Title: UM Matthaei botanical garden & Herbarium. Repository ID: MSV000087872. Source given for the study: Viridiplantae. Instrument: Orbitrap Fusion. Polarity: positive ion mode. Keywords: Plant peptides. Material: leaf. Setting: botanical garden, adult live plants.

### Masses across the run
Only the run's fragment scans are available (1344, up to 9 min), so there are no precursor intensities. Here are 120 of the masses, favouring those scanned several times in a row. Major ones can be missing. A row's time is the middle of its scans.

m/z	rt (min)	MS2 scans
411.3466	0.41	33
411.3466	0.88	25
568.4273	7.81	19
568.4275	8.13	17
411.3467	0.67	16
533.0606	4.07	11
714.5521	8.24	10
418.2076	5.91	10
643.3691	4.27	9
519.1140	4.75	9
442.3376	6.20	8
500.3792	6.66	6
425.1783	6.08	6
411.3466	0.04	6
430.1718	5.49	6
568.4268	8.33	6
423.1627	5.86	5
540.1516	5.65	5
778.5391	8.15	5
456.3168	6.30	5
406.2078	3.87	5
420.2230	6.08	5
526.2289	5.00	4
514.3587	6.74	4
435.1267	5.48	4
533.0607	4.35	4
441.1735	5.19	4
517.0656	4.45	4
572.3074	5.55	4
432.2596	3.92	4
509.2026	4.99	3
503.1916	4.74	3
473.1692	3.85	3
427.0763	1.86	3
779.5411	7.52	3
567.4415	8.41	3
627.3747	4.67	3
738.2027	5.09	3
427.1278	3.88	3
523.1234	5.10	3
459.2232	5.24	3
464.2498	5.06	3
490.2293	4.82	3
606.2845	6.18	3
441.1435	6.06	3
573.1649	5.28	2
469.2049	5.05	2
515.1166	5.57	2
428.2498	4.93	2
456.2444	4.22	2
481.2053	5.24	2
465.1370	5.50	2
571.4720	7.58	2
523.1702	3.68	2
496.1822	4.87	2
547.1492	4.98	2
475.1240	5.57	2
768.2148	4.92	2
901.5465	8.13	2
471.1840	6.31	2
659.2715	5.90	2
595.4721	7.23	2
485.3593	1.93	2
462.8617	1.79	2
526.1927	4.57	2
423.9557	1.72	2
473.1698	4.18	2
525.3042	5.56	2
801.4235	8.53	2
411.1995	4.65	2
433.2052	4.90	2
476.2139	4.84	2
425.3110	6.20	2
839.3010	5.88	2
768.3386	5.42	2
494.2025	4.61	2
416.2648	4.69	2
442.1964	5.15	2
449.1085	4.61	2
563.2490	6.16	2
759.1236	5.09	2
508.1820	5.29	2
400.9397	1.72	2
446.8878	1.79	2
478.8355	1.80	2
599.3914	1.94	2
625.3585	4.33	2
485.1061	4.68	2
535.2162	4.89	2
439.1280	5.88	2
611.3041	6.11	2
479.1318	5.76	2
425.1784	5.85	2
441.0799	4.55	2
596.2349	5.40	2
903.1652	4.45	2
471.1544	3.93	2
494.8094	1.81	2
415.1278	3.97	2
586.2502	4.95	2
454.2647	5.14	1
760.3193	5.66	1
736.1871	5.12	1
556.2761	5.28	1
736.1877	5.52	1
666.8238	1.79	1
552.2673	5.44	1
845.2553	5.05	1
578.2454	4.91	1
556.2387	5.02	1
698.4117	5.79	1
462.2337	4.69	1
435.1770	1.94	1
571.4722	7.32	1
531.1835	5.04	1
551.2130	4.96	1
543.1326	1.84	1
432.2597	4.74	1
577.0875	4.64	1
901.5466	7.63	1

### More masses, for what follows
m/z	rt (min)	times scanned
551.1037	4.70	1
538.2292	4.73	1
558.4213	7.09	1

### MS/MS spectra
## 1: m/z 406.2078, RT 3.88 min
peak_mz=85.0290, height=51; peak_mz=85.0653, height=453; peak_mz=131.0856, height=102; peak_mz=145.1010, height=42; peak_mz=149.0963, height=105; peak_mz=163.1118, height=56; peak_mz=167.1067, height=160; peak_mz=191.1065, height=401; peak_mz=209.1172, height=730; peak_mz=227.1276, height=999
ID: Neutral formula C18H28O9 ([M+NH4]+); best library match 12:4+3O fatty acyl hexoside, SMILES O=C(O)CC1CCC(=O)C1CC=CCCOC1OC(CO)C(O)C(O)C1O. Stereochemistry is not determined. Class: Lipids and lipid-like molecules / Fatty Acyls.
Peaks:
85.0290 = C4H5O2+
85.0653 = C5H9O+
131.0856 = C10H11+
145.1010 = C11H13+
149.0963 = C10H13O+
163.1118 = C11H15O+
167.1067 = C10H15O2+
191.1065 = C12H15O2+
209.1172 = C12H17O3+ (loss of C6H15NO6)
227.1276 = C12H19O4+ (loss of C6H13NO5)

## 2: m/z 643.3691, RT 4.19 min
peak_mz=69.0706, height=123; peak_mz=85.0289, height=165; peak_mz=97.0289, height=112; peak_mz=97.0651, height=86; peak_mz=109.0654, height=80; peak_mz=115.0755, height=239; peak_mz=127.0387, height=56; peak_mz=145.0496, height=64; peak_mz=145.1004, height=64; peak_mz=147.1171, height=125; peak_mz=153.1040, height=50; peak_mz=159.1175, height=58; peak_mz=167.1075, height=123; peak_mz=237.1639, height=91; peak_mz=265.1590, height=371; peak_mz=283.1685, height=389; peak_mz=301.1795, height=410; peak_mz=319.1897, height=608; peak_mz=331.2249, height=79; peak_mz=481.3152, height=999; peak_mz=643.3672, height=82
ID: Ion C33H55O12+, likely [M+H]+ of C33H54O12; structure open. Likely class: Steroids and steroid derivatives.
Peaks:
69.0706 = C5H9+
85.0289 = C4H5O2+
97.0289 = C5H5O2+
97.0651 = C6H9O+
109.0654 = C7H9O+
115.0755 = C6H11O2+
127.0387 = C6H7O3+
145.0496 = C6H9O4+
145.1004 = C11H13+
147.1171 = C11H15+
159.1175 = C12H15+
167.1075 = C10H15O2+
237.1639 = C18H21+
265.1590 = C19H21O+
301.1795 = C19H25O3+
481.3152 = C27H45O7+ (loss of C6H10O5)
643.3672 = C33H55O12+ precursor

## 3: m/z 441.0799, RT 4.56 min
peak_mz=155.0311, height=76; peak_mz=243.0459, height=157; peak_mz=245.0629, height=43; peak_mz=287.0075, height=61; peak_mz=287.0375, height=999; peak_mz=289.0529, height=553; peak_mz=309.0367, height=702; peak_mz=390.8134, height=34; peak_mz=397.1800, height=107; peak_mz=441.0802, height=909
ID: Likely Juglanin, O=c1c(OC2OC(CO)C(O)C2O)c(-c2ccc(O)cc2)oc2cc(O)cc(O)c12 or a close isomer (C20H18O10, [M+Na]+).
Candidates for C20H18O10 [M+Na]+, with the chance of each:
Juglanin, O=c1c(OC2OC(CO)C(O)C2O)c(-c2ccc(O)cc2)oc2cc(O)cc(O)c12, p=18%
something else, p=82%
Peaks:
155.0311 = C5H8NaO4+
287.0375 = C9H12NaO9+ (loss of C11H6O)
309.0367 = C15H10NaO6+ (loss of C5H8O4)
441.0802 = C20H18NaO10+ precursor

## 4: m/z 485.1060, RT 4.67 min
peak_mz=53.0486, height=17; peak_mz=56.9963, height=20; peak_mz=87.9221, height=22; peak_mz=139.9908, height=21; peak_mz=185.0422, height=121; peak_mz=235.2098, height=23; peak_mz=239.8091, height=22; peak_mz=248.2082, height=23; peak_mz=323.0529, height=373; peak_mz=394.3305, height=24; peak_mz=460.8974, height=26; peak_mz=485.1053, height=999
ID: Tentatively Tectoridin, COc1c(OC2OC(CO)C(O)C(O)C2O)cc2occ(-c3ccc(O)cc3)c(=O)c2c1O or a related isomer (C22H22O11, [M+Na]+).
Candidates for C22H22O11 [M+Na]+, with the chance of each:
Tectoridin, COc1c(OC2OC(CO)C(O)C(O)C2O)cc2occ(-c3ccc(O)cc3)c(=O)c2c1O, p=49%
something else, p=51%
Peaks:
56.9963 = C2HO2+
185.0422 = C6H10NaO5+
323.0529 = C16H12NaO6+ (loss of C6H10O5)
485.1053 = C22H22NaO11+ precursor

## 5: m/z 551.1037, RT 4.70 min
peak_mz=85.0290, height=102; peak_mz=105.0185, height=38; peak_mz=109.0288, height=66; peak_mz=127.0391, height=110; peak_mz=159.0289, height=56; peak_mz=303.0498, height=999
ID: Level 2: Quercetin 3-O-malonylglucoside | C24H22O15 | [M+H]+ | O=C(O)CC(=O)OCC1OC(Oc2c(-c3ccc(O)c(O)c3)oc3cc(O)cc(O)c3c2=O)C(O)C(O)C1O Regioisomers cannot be ruled out by MS2. Class: Phenylpropanoids and polyketides > Flavonoids.
Peaks:
85.0290 = C4H5O2+
105.0185 = C3H5O4+
109.0288 = C6H5O2+
127.0391 = C6H7O3+
159.0289 = C6H7O5+
303.0498 = C15H11O7+

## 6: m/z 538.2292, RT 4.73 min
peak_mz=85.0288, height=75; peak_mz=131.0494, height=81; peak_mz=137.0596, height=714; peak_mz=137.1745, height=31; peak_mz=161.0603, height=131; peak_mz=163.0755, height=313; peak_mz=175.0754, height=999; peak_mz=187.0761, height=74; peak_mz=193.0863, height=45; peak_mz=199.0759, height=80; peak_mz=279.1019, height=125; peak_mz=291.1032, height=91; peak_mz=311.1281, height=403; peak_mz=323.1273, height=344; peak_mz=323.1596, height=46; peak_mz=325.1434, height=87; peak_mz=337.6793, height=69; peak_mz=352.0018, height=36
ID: Tentatively COc1cc(C2Oc3c(OC)cc(C=CCO)cc3C2COC2OC(CO)C(O)C(O)C2O)ccc1O or a related isomer (C26H32O11, [M+NH4]+). Likely class: 2-arylbenzofuran flavonoids.
Peaks:
85.0288 = C4H5O2+
131.0494 = C9H7O+
137.0596 = C8H9O2+
161.0603 = C10H9O2+
163.0755 = C10H11O2+
175.0754 = C11H11O2+
187.0761 = C12H11O2+
193.0863 = C11H13O3+
199.0759 = C13H11O2+
279.1019 = C18H15O3+
311.1281 = C19H19O4+
325.1434 = C20H21O4+

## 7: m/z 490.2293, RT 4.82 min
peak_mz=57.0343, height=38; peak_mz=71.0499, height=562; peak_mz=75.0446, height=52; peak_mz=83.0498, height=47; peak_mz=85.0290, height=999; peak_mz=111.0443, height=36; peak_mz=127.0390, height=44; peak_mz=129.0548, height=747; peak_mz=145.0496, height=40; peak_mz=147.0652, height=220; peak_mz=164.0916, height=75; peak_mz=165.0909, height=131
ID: Tentatively Eugenol rutinoside, C=CCc1ccc(OC2OC(COC3OC(C)C(O)C(O)C3O)C(O)C(O)C2O)c(OC)c1 or a related isomer (C22H32O11, [M+NH4]+).
Candidates for C22H32O11 [M+NH4]+, with the chance of each:
Eugenol rutinoside, C=CCc1ccc(OC2OC(COC3OC(C)C(O)C(O)C3O)C(O)C(O)C2O)c(OC)c1, p=35%
something else, p=65%
Peaks:
71.0499 = C4H7O+
75.0446 = C3H7O2+
83.0498 = C5H7O+
85.0290 = C4H5O2+
127.0390 = C6H7O3+
129.0548 = C6H9O3+
147.0652 = C6H11O4+
164.0916 = C6H14NO4+
165.0909 = C10H13O2+

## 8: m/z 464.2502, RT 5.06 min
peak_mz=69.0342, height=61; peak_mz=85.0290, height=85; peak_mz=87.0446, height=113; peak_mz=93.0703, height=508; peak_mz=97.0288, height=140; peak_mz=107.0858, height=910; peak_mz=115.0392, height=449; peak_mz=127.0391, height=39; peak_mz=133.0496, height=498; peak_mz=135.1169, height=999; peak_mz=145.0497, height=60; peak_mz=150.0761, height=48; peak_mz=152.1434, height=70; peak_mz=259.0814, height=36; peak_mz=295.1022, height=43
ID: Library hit: CC1(C)C2CC=C(COC3OC(COC4OCC(O)(CO)C4O)C(O)C(O)C3O)C1C2; C21H34O10; [M+NH4]+. Stereochemistry is not determined. (Prenol lipids).
Peaks:
69.0342 = C4H5O+
85.0290 = C4H5O2+
87.0446 = C4H7O2+
93.0703 = C7H9+
97.0288 = C5H5O2+
107.0858 = C8H11+
115.0392 = C5H7O3+
127.0391 = C6H7O3+
133.0496 = C5H9O4+
135.1169 = C10H15+
145.0497 = C6H9O4+
150.0761 = C5H12NO4+
259.0814 = C11H15O7+
295.1022 = C11H19O9+ (loss of C10H19NO)

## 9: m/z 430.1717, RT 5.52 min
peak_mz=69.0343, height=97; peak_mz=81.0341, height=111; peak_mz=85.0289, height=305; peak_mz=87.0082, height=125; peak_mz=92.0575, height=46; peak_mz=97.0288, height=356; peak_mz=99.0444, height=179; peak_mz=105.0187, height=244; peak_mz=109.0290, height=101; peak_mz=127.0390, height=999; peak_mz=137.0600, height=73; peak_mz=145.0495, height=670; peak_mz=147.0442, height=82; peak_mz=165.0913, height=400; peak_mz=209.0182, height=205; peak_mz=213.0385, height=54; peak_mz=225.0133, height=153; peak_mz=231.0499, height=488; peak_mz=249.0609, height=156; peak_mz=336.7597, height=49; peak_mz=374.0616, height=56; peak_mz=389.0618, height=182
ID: Ion C19H28NO10+, likely [M+NH4]+ of C19H24O10; structure open.
Candidates for C19H24O10 [M+NH4]+, with the chance of each:
C=CCc1ccc(OC2OC(COC(=O)CC(=O)O)C(O)C(O)C2O)c(OC)c1, p=26%
something else, p=74%
Peaks:
69.0343 = C4H5O+
81.0341 = C5H5O+
85.0289 = C4H5O2+
87.0082 = C3H3O3+
97.0288 = C5H5O2+
99.0444 = C5H7O2+
105.0187 = C3H5O4+
109.0290 = C6H5O2+
127.0390 = C6H7O3+
137.0600 = C8H9O2+
145.0495 = C6H9O4+
147.0442 = C9H7O2+
165.0913 = C10H13O2+
231.0499 = C9H11O7+ (loss of C10H17NO3)
249.0609 = C9H13O8+ (loss of C10H15NO2)

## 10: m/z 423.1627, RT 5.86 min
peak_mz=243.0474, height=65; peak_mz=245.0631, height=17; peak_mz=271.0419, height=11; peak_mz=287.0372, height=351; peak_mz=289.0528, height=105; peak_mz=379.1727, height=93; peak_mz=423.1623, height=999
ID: Ion C19H28NaO9+, likely [M+Na]+ of C19H28O9; structure open.
Peaks:
243.0474 = C8H12NaO7+ (loss of C11H16O2)
245.0631 = C8H14NaO7+ (loss of C11H14O2)
287.0372 = C9H12NaO9+ (loss of C10H16)
289.0528 = C9H14NaO9+ (loss of C10H14)
379.1727 = C18H28NaO7+ (loss of CO2)
423.1623 = C19H28NaO9+ precursor

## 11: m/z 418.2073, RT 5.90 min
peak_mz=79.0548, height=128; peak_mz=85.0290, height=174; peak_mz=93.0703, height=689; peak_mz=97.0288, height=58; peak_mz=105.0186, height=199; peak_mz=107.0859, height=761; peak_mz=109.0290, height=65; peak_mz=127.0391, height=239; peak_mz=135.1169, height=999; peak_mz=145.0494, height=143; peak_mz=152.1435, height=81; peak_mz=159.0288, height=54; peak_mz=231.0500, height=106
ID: Comes out with scan 10, and together they fit one molecule, C19H28O9, as [M+Na]+ there and [M+NH4]+ here. So this ion is probably C19H32NO9+.
Peaks:
79.0548 = C6H7+
85.0290 = C4H5O2+
93.0703 = C7H9+
97.0288 = C5H5O2+
105.0186 = C3H5O4+
107.0859 = C8H11+
109.0290 = C6H5O2+
127.0391 = C6H7O3+
135.1169 = C10H15+
145.0494 = C6H9O4+
152.1435 = C10H18N+
159.0288 = C6H7O5+
231.0500 = C9H11O7+ (loss of C10H21NO2)

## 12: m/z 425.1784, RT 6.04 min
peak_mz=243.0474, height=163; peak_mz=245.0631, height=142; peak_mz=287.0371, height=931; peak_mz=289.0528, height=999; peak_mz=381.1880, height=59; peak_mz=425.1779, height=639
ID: Ion C19H30NaO9+, likely [M+Na]+ of C19H30O9; structure open.
Candidates for C19H30O9 [M+Na]+, with the chance of each:
C=CC(C)(CCC=C(C)C)OC1OC(COC(=O)CC(=O)O)C(O)C(O)C1O, p=49%
CC(C)=CCCC(C)=CCOC1OC(COC(=O)CC(=O)O)C(O)C(O)C1O, p=18%
something else, p=33%
Peaks:
243.0474 = C8H12NaO7+ (loss of C11H18O2)
245.0631 = C8H14NaO7+ (loss of C11H16O2)
287.0371 = C9H12NaO9+ (loss of C10H18)
289.0528 = C9H14NaO9+ (loss of C10H16)
381.1880 = C18H30NaO7+ (loss of CO2)
425.1779 = C19H30NaO9+ precursor

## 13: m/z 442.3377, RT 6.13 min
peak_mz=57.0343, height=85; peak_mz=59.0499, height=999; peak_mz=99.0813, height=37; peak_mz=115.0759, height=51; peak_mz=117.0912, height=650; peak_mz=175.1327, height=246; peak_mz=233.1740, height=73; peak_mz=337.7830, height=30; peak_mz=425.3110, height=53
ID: Likely PPG (7), CC(O)COC(C)COC(C)COC(C)COC(C)COC(C)COC(C)CO (C21H44O8, [M+NH4]+). Likely class: Organooxygen compounds.
Candidates for C21H44O8 [M+NH4]+, with the chance of each:
PPG (7), CC(O)COC(C)COC(C)COC(C)COC(C)COC(C)COC(C)CO, p=86%
CC(O)COCC(C)OCC(C)OCC(C)OCC(C)OCC(C)OCC(C)O, p=3%
something else, p=11%
Peaks:
57.0343 = C3H5O+
59.0499 = C3H7O+
115.0759 = C6H11O2+
117.0912 = C6H13O2+
175.1327 = C9H19O3+
233.1740 = C12H25O4+
425.3110 = C21H45O8+ (loss of NH3)

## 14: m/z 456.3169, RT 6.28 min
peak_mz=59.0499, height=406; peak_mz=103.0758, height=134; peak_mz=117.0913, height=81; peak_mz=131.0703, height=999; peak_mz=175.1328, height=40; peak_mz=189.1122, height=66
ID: Ion C21H46NO9+, likely [M+NH4]+ of C21H42O9; structure open. Likely class: Organooxygen compounds.
Candidates for C21H42O9 [M+NH4]+, with the chance of each:
CC(O)COC(C)COC(C)COC(C)COC(C)COC(C)COC(C)C(=O)O (in silico), p=15%
CC(O)COC(C)COC(C)COC(C)COC(C)COC(C)COCCC(=O)O, p=5%
something else, p=80%
Peaks:
59.0499 = C3H7O+
103.0758 = C5H11O2+
117.0913 = C6H13O2+
131.0703 = C6H11O3+
189.1122 = C9H17O4+

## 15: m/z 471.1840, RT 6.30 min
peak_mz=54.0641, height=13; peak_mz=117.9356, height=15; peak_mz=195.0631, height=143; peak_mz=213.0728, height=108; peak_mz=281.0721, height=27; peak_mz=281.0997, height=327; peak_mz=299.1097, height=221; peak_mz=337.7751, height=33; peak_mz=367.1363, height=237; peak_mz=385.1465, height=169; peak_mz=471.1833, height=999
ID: Likely CC(O)CC(=O)OC(C)CC(=O)OC(C)CC(=O)OC(C)CC(=O)OC(C)CC(=O)O (C20H32O11, [M+Na]+). Likely class: Carboxylic acids and derivatives.
Candidates for C20H32O11 [M+Na]+, with the chance of each:
CC(O)CC(=O)OC(C)CC(=O)OC(C)CC(=O)OC(C)CC(=O)OC(C)CC(=O)O, p=78%
something else, p=22%
Peaks:
195.0631 = C8H12NaO4+
213.0728 = C8H14NaO5+
281.0997 = C12H18NaO6+ (loss of C8H14O5)
299.1097 = C12H20NaO7+ (loss of C8H12O4)
367.1363 = C16H24NaO8+ (loss of C4H8O3)
385.1465 = C16H26NaO9+ (loss of C4H6O2)
471.1833 = C20H32NaO11+ precursor

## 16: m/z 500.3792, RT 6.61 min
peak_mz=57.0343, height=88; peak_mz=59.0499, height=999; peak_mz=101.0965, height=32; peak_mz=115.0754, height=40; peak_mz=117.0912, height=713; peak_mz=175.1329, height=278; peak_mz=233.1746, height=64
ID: Likely PPG (8), CC(O)COC(C)COC(C)COC(C)COC(C)COC(C)COC(C)COC(C)CO (C24H50O9, [M+NH4]+). Likely class: Organooxygen compounds.
Candidates for C24H50O9 [M+NH4]+, with the chance of each:
PPG (8), CC(O)COC(C)COC(C)COC(C)COC(C)COC(C)COC(C)COC(C)CO, p=72%
CC(O)COC(C)COC(C)COC(C)COCC(C)OCC(C)OCC(C)OCC(C)O, p=6%
something else, p=22%
Peaks:
57.0343 = C3H5O+
59.0499 = C3H7O+
117.0912 = C6H13O2+
175.1329 = C9H19O3+
233.1746 = C12H25O4+

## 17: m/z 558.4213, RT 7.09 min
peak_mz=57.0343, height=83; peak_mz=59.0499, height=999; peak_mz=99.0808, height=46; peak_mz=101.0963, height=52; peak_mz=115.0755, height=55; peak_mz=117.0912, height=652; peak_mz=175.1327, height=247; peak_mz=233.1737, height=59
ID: PPG (9), CC(O)COC(C)COC(C)COC(C)COC(C)COC(C)COC(C)COC(C)COC(C)CO; C27H56O10, [M+NH4]+. No standard was run. Likely class: Organooxygen compounds.
Candidates for C27H56O10 [M+NH4]+, with the chance of each:
PPG (9), CC(O)COC(C)COC(C)COC(C)COC(C)COC(C)COC(C)COC(C)COC(C)CO, p=97%
something else, p=3%
Peaks:
57.0343 = C3H5O+
59.0499 = C3H7O+
99.0808 = C6H11O+
101.0963 = C6H13O+
115.0755 = C6H11O2+
117.0912 = C6H13O2+
175.1327 = C9H19O3+

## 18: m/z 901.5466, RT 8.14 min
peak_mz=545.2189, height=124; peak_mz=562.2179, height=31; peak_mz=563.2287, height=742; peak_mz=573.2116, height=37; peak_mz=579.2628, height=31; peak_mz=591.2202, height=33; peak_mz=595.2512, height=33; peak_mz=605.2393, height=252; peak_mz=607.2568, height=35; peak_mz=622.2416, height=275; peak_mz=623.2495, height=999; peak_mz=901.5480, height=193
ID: Tentatively C=CC1=C(C)C2=NC1=CC1=NC(=C(CC)C1=CO)C=c1[nH]c3c(c1C)C(=O)C(O)(C(=O)OC)C=3C1=NC(=C2)C(C)C1CCC(=O)OCC=C(C)CCCC(C)CCCC(C)CCCC(C)C or a related isomer (C55H72N4O7, [M+H]+).
Peaks:
545.2189 = C33H29N4O4+
563.2287 = C33H31N4O5+
605.2393 = C35H33N4O6+
622.2416 = C35H34N4O7+•
623.2495 = C35H35N4O7+
901.5480 = C55H73N4O7+ precursor

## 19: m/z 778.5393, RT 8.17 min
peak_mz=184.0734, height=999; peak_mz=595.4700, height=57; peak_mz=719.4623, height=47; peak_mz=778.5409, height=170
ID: [M+H]+ of PC 36:6, C44H76NO8P.
Peaks:
184.0734 = C5H15NO4P+
595.4700 = C32H68O7P+ (loss of C12H9NO)
778.5409 = C44H77NO8P+ precursor

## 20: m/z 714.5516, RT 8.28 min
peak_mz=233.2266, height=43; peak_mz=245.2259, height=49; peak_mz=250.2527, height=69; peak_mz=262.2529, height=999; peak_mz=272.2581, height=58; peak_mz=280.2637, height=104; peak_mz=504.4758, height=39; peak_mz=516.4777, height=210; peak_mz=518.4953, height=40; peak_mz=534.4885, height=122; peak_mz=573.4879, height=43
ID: Tentatively the lipid HexCer 34:2;O3 (C40H75NO9, [M+H]+).
Peaks:
233.2266 = C17H29+
245.2259 = C18H29+
250.2527 = C17H32N+
262.2529 = C18H32N+
272.2581 = C16H34NO2+
280.2637 = C18H34NO+
516.4777 = C34H62NO2+ (loss of C6H14O7)
518.4953 = C34H64NO2+ (loss of C6H12O7)
534.4885 = C34H64NO3+ (loss of C6H12O6)
573.4879 = C37H65O4+

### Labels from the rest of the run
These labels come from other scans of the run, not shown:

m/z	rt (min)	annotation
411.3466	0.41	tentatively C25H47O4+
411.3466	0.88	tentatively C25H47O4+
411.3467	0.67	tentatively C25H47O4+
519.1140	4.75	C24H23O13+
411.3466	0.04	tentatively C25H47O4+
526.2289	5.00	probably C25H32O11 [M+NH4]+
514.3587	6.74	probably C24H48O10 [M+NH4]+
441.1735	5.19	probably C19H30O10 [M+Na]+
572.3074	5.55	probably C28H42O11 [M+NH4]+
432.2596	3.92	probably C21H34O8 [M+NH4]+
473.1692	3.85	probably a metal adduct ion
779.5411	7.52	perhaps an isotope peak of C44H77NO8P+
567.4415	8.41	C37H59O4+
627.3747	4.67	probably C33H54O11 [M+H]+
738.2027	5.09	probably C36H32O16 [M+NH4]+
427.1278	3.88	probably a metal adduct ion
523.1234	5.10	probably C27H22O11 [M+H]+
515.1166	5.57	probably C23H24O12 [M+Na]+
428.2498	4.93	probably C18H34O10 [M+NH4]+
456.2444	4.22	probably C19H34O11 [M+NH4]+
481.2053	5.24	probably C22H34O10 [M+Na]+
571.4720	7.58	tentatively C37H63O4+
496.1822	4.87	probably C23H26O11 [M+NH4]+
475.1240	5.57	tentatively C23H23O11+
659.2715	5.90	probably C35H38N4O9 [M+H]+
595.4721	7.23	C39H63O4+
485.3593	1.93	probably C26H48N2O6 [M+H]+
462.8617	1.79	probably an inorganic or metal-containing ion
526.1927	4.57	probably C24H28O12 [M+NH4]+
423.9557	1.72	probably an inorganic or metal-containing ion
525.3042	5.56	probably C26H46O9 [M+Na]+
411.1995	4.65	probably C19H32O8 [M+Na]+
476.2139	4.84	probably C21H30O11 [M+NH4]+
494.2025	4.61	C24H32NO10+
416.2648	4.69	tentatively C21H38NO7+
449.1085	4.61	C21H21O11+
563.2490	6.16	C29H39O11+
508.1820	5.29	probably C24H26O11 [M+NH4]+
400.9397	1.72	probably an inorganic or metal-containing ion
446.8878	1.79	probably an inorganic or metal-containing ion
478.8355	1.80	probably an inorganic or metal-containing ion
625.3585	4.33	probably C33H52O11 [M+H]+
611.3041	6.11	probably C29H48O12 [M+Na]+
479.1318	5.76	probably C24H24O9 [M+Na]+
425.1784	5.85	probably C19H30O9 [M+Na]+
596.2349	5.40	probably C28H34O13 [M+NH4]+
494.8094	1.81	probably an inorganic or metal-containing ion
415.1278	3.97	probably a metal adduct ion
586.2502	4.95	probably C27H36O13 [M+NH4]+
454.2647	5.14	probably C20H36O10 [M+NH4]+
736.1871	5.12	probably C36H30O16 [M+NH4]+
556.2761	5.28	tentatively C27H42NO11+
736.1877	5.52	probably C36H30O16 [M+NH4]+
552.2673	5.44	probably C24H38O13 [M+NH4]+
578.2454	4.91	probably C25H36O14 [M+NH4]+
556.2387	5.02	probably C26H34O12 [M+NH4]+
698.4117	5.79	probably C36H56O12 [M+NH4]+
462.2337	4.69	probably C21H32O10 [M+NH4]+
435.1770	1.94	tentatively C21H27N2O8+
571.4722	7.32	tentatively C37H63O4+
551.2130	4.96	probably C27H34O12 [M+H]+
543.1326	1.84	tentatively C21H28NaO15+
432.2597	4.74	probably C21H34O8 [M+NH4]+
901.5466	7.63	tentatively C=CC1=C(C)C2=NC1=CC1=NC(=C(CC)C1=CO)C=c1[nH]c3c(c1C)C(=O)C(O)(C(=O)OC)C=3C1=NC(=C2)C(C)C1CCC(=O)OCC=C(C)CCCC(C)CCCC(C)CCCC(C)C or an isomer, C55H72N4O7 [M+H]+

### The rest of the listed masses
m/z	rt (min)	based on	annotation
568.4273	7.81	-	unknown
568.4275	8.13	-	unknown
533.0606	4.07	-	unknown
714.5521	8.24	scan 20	tentatively HexCer 34:2;O3, C40H75NO9 [M+H]+
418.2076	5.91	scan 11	probably C19H28O9 [M+NH4]+
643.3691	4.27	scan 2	probably C33H54O12 [M+H]+
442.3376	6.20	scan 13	likely PPG (7), C21H44O8 [M+NH4]+, usually a lab contaminant
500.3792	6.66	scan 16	likely PPG (8), C24H50O9 [M+NH4]+, usually a lab contaminant
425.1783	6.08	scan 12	probably C19H30O9 [M+Na]+
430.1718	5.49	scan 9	probably C19H24O10 [M+NH4]+
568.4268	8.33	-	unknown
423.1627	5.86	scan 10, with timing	probably [M+Na]+ of the molecule that gives 418.2076 (C19H28O9)
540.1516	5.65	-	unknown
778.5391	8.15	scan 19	PC 36:6, C44H76NO8P [M+H]+
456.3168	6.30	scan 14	probably C21H42O9 [M+NH4]+
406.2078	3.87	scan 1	putatively 12:4+3O fatty acyl hexoside or an isomer, C18H28O9 [M+NH4]+
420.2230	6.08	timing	probably [M+NH4]+ of the molecule that gives 425.1783 (C19H30O9)
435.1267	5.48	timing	probably [M+Na]+ of the molecule that gives 430.1718 (C19H24O10)
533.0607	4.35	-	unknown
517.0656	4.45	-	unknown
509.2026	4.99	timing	probably [M+H]+ of the molecule that gives 526.2289 (C25H32O11)
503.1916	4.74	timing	probably [M+H-H2O]+ of the molecule that gives 538.2292 (C26H32O11)
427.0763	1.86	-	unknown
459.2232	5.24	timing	probably [M+H]+ of the molecule that gives 481.2053 (C22H34O10)
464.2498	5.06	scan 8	putatively CC1(C)C2CC=C(COC3OC(COC4OCC(O)(CO)C4O)C(O)C(O)C3O)C1C2 or an isomer, C21H34O10 [M+NH4]+
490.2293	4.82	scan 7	tentatively Eugenol rutinoside or an isomer, C22H32O11 [M+NH4]+
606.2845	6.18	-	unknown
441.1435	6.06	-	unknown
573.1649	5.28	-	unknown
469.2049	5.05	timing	probably [M+Na]+ of the molecule that gives 464.2498 (C21H34O10)
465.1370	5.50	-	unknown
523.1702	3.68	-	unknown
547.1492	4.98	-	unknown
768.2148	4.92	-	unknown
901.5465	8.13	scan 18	tentatively C=CC1=C(C)C2=NC1=CC1=NC(=C(CC)C1=CO)C=c1[nH]c3c(c1C)C(=O)C(O)(C(=O)OC)C=3C1=NC(=C2)C(C)C1CCC(=O)OCC=C(C)CCCC(C)CCCC(C)CCCC(C)C or an isomer, C55H72N4O7 [M+H]+
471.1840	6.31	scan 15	likely CC(O)CC(=O)OC(C)CC(=O)OC(C)CC(=O)OC(C)CC(=O)OC(C)CC(=O)O, C20H32O11 [M+Na]+
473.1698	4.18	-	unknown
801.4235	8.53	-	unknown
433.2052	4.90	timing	probably [M+Na]+ of the molecule that gives 428.2498 (C18H34O10)
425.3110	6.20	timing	probably [M+H]+ of the molecule that gives 442.3376 (likely PPG (7)), usually a lab contaminant
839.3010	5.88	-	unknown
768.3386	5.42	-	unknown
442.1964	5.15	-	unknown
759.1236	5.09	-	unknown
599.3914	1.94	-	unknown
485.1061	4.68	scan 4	tentatively Tectoridin or an isomer, C22H22O11 [M+Na]+
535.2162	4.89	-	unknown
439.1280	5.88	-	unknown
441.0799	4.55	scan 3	likely Juglanin or an isomer, C20H18O10 [M+Na]+
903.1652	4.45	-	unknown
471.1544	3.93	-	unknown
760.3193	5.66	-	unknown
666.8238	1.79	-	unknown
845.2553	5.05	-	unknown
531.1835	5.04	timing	probably [M+Na]+ of the molecule that gives 526.2289 (C25H32O11)
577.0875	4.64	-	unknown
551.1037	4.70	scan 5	putatively Quercetin 3-O-malonylglucoside or an isomer, C24H22O15 [M+H]+
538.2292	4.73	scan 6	tentatively COc1cc(C2Oc3c(OC)cc(C=CCO)cc3C2COC2OC(CO)C(O)C(O)C2O)ccc1O or an isomer, C26H32O11 [M+NH4]+
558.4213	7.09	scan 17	PPG (9), C27H56O10 [M+NH4]+, usually a lab contaminant

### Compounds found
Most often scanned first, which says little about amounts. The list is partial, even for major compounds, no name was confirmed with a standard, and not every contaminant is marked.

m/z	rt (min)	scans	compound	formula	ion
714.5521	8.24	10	tentatively HexCer 34:2;O3	C40H75NO9	[M+H]+
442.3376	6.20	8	likely PPG (7), usually a lab contaminant	C21H44O8	[M+NH4]+
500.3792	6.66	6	likely PPG (8), usually a lab contaminant	C24H50O9	[M+NH4]+
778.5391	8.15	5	PC 36:6	C44H76NO8P	[M+H]+
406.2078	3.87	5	putatively 12:4+3O fatty acyl hexoside or an isomer	C18H28O9	[M+NH4]+
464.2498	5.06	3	putatively CC1(C)C2CC=C(COC3OC(COC4OCC(O)(CO)C4O)C(O)C(O)C3O)C1C2 or an isomer	C21H34O10	[M+NH4]+
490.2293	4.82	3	tentatively Eugenol rutinoside or an isomer	C22H32O11	[M+NH4]+
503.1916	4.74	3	tentatively COc1cc(C2Oc3c(OC)cc(C=CCO)cc3C2COC2OC(CO)C(O)C(O)C2O)ccc1O or an isomer	C26H32O11	probably [M+H-H2O]+
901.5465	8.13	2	tentatively C=CC1=C(C)C2=NC1=CC1=NC(=C(CC)C1=CO)C=c1[nH]c3c(c1C)C(=O)C(O)(C(=O)OC)C=3C1=NC(=C2)C(C)C1CCC(=O)OCC=C(C)CCCC(C)CCCC(C)CCCC(C)C or an isomer	C55H72N4O7	[M+H]+
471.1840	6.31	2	likely CC(O)CC(=O)OC(C)CC(=O)OC(C)CC(=O)OC(C)CC(=O)OC(C)CC(=O)O	C20H32O11	[M+Na]+
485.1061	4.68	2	tentatively Tectoridin or an isomer	C22H22O11	[M+Na]+
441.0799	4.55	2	likely Juglanin or an isomer	C20H18O10	[M+Na]+
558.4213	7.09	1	PPG (9), usually a lab contaminant	C27H56O10	[M+NH4]+
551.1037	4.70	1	putatively Quercetin 3-O-malonylglucoside or an isomer	C24H22O15	[M+H]+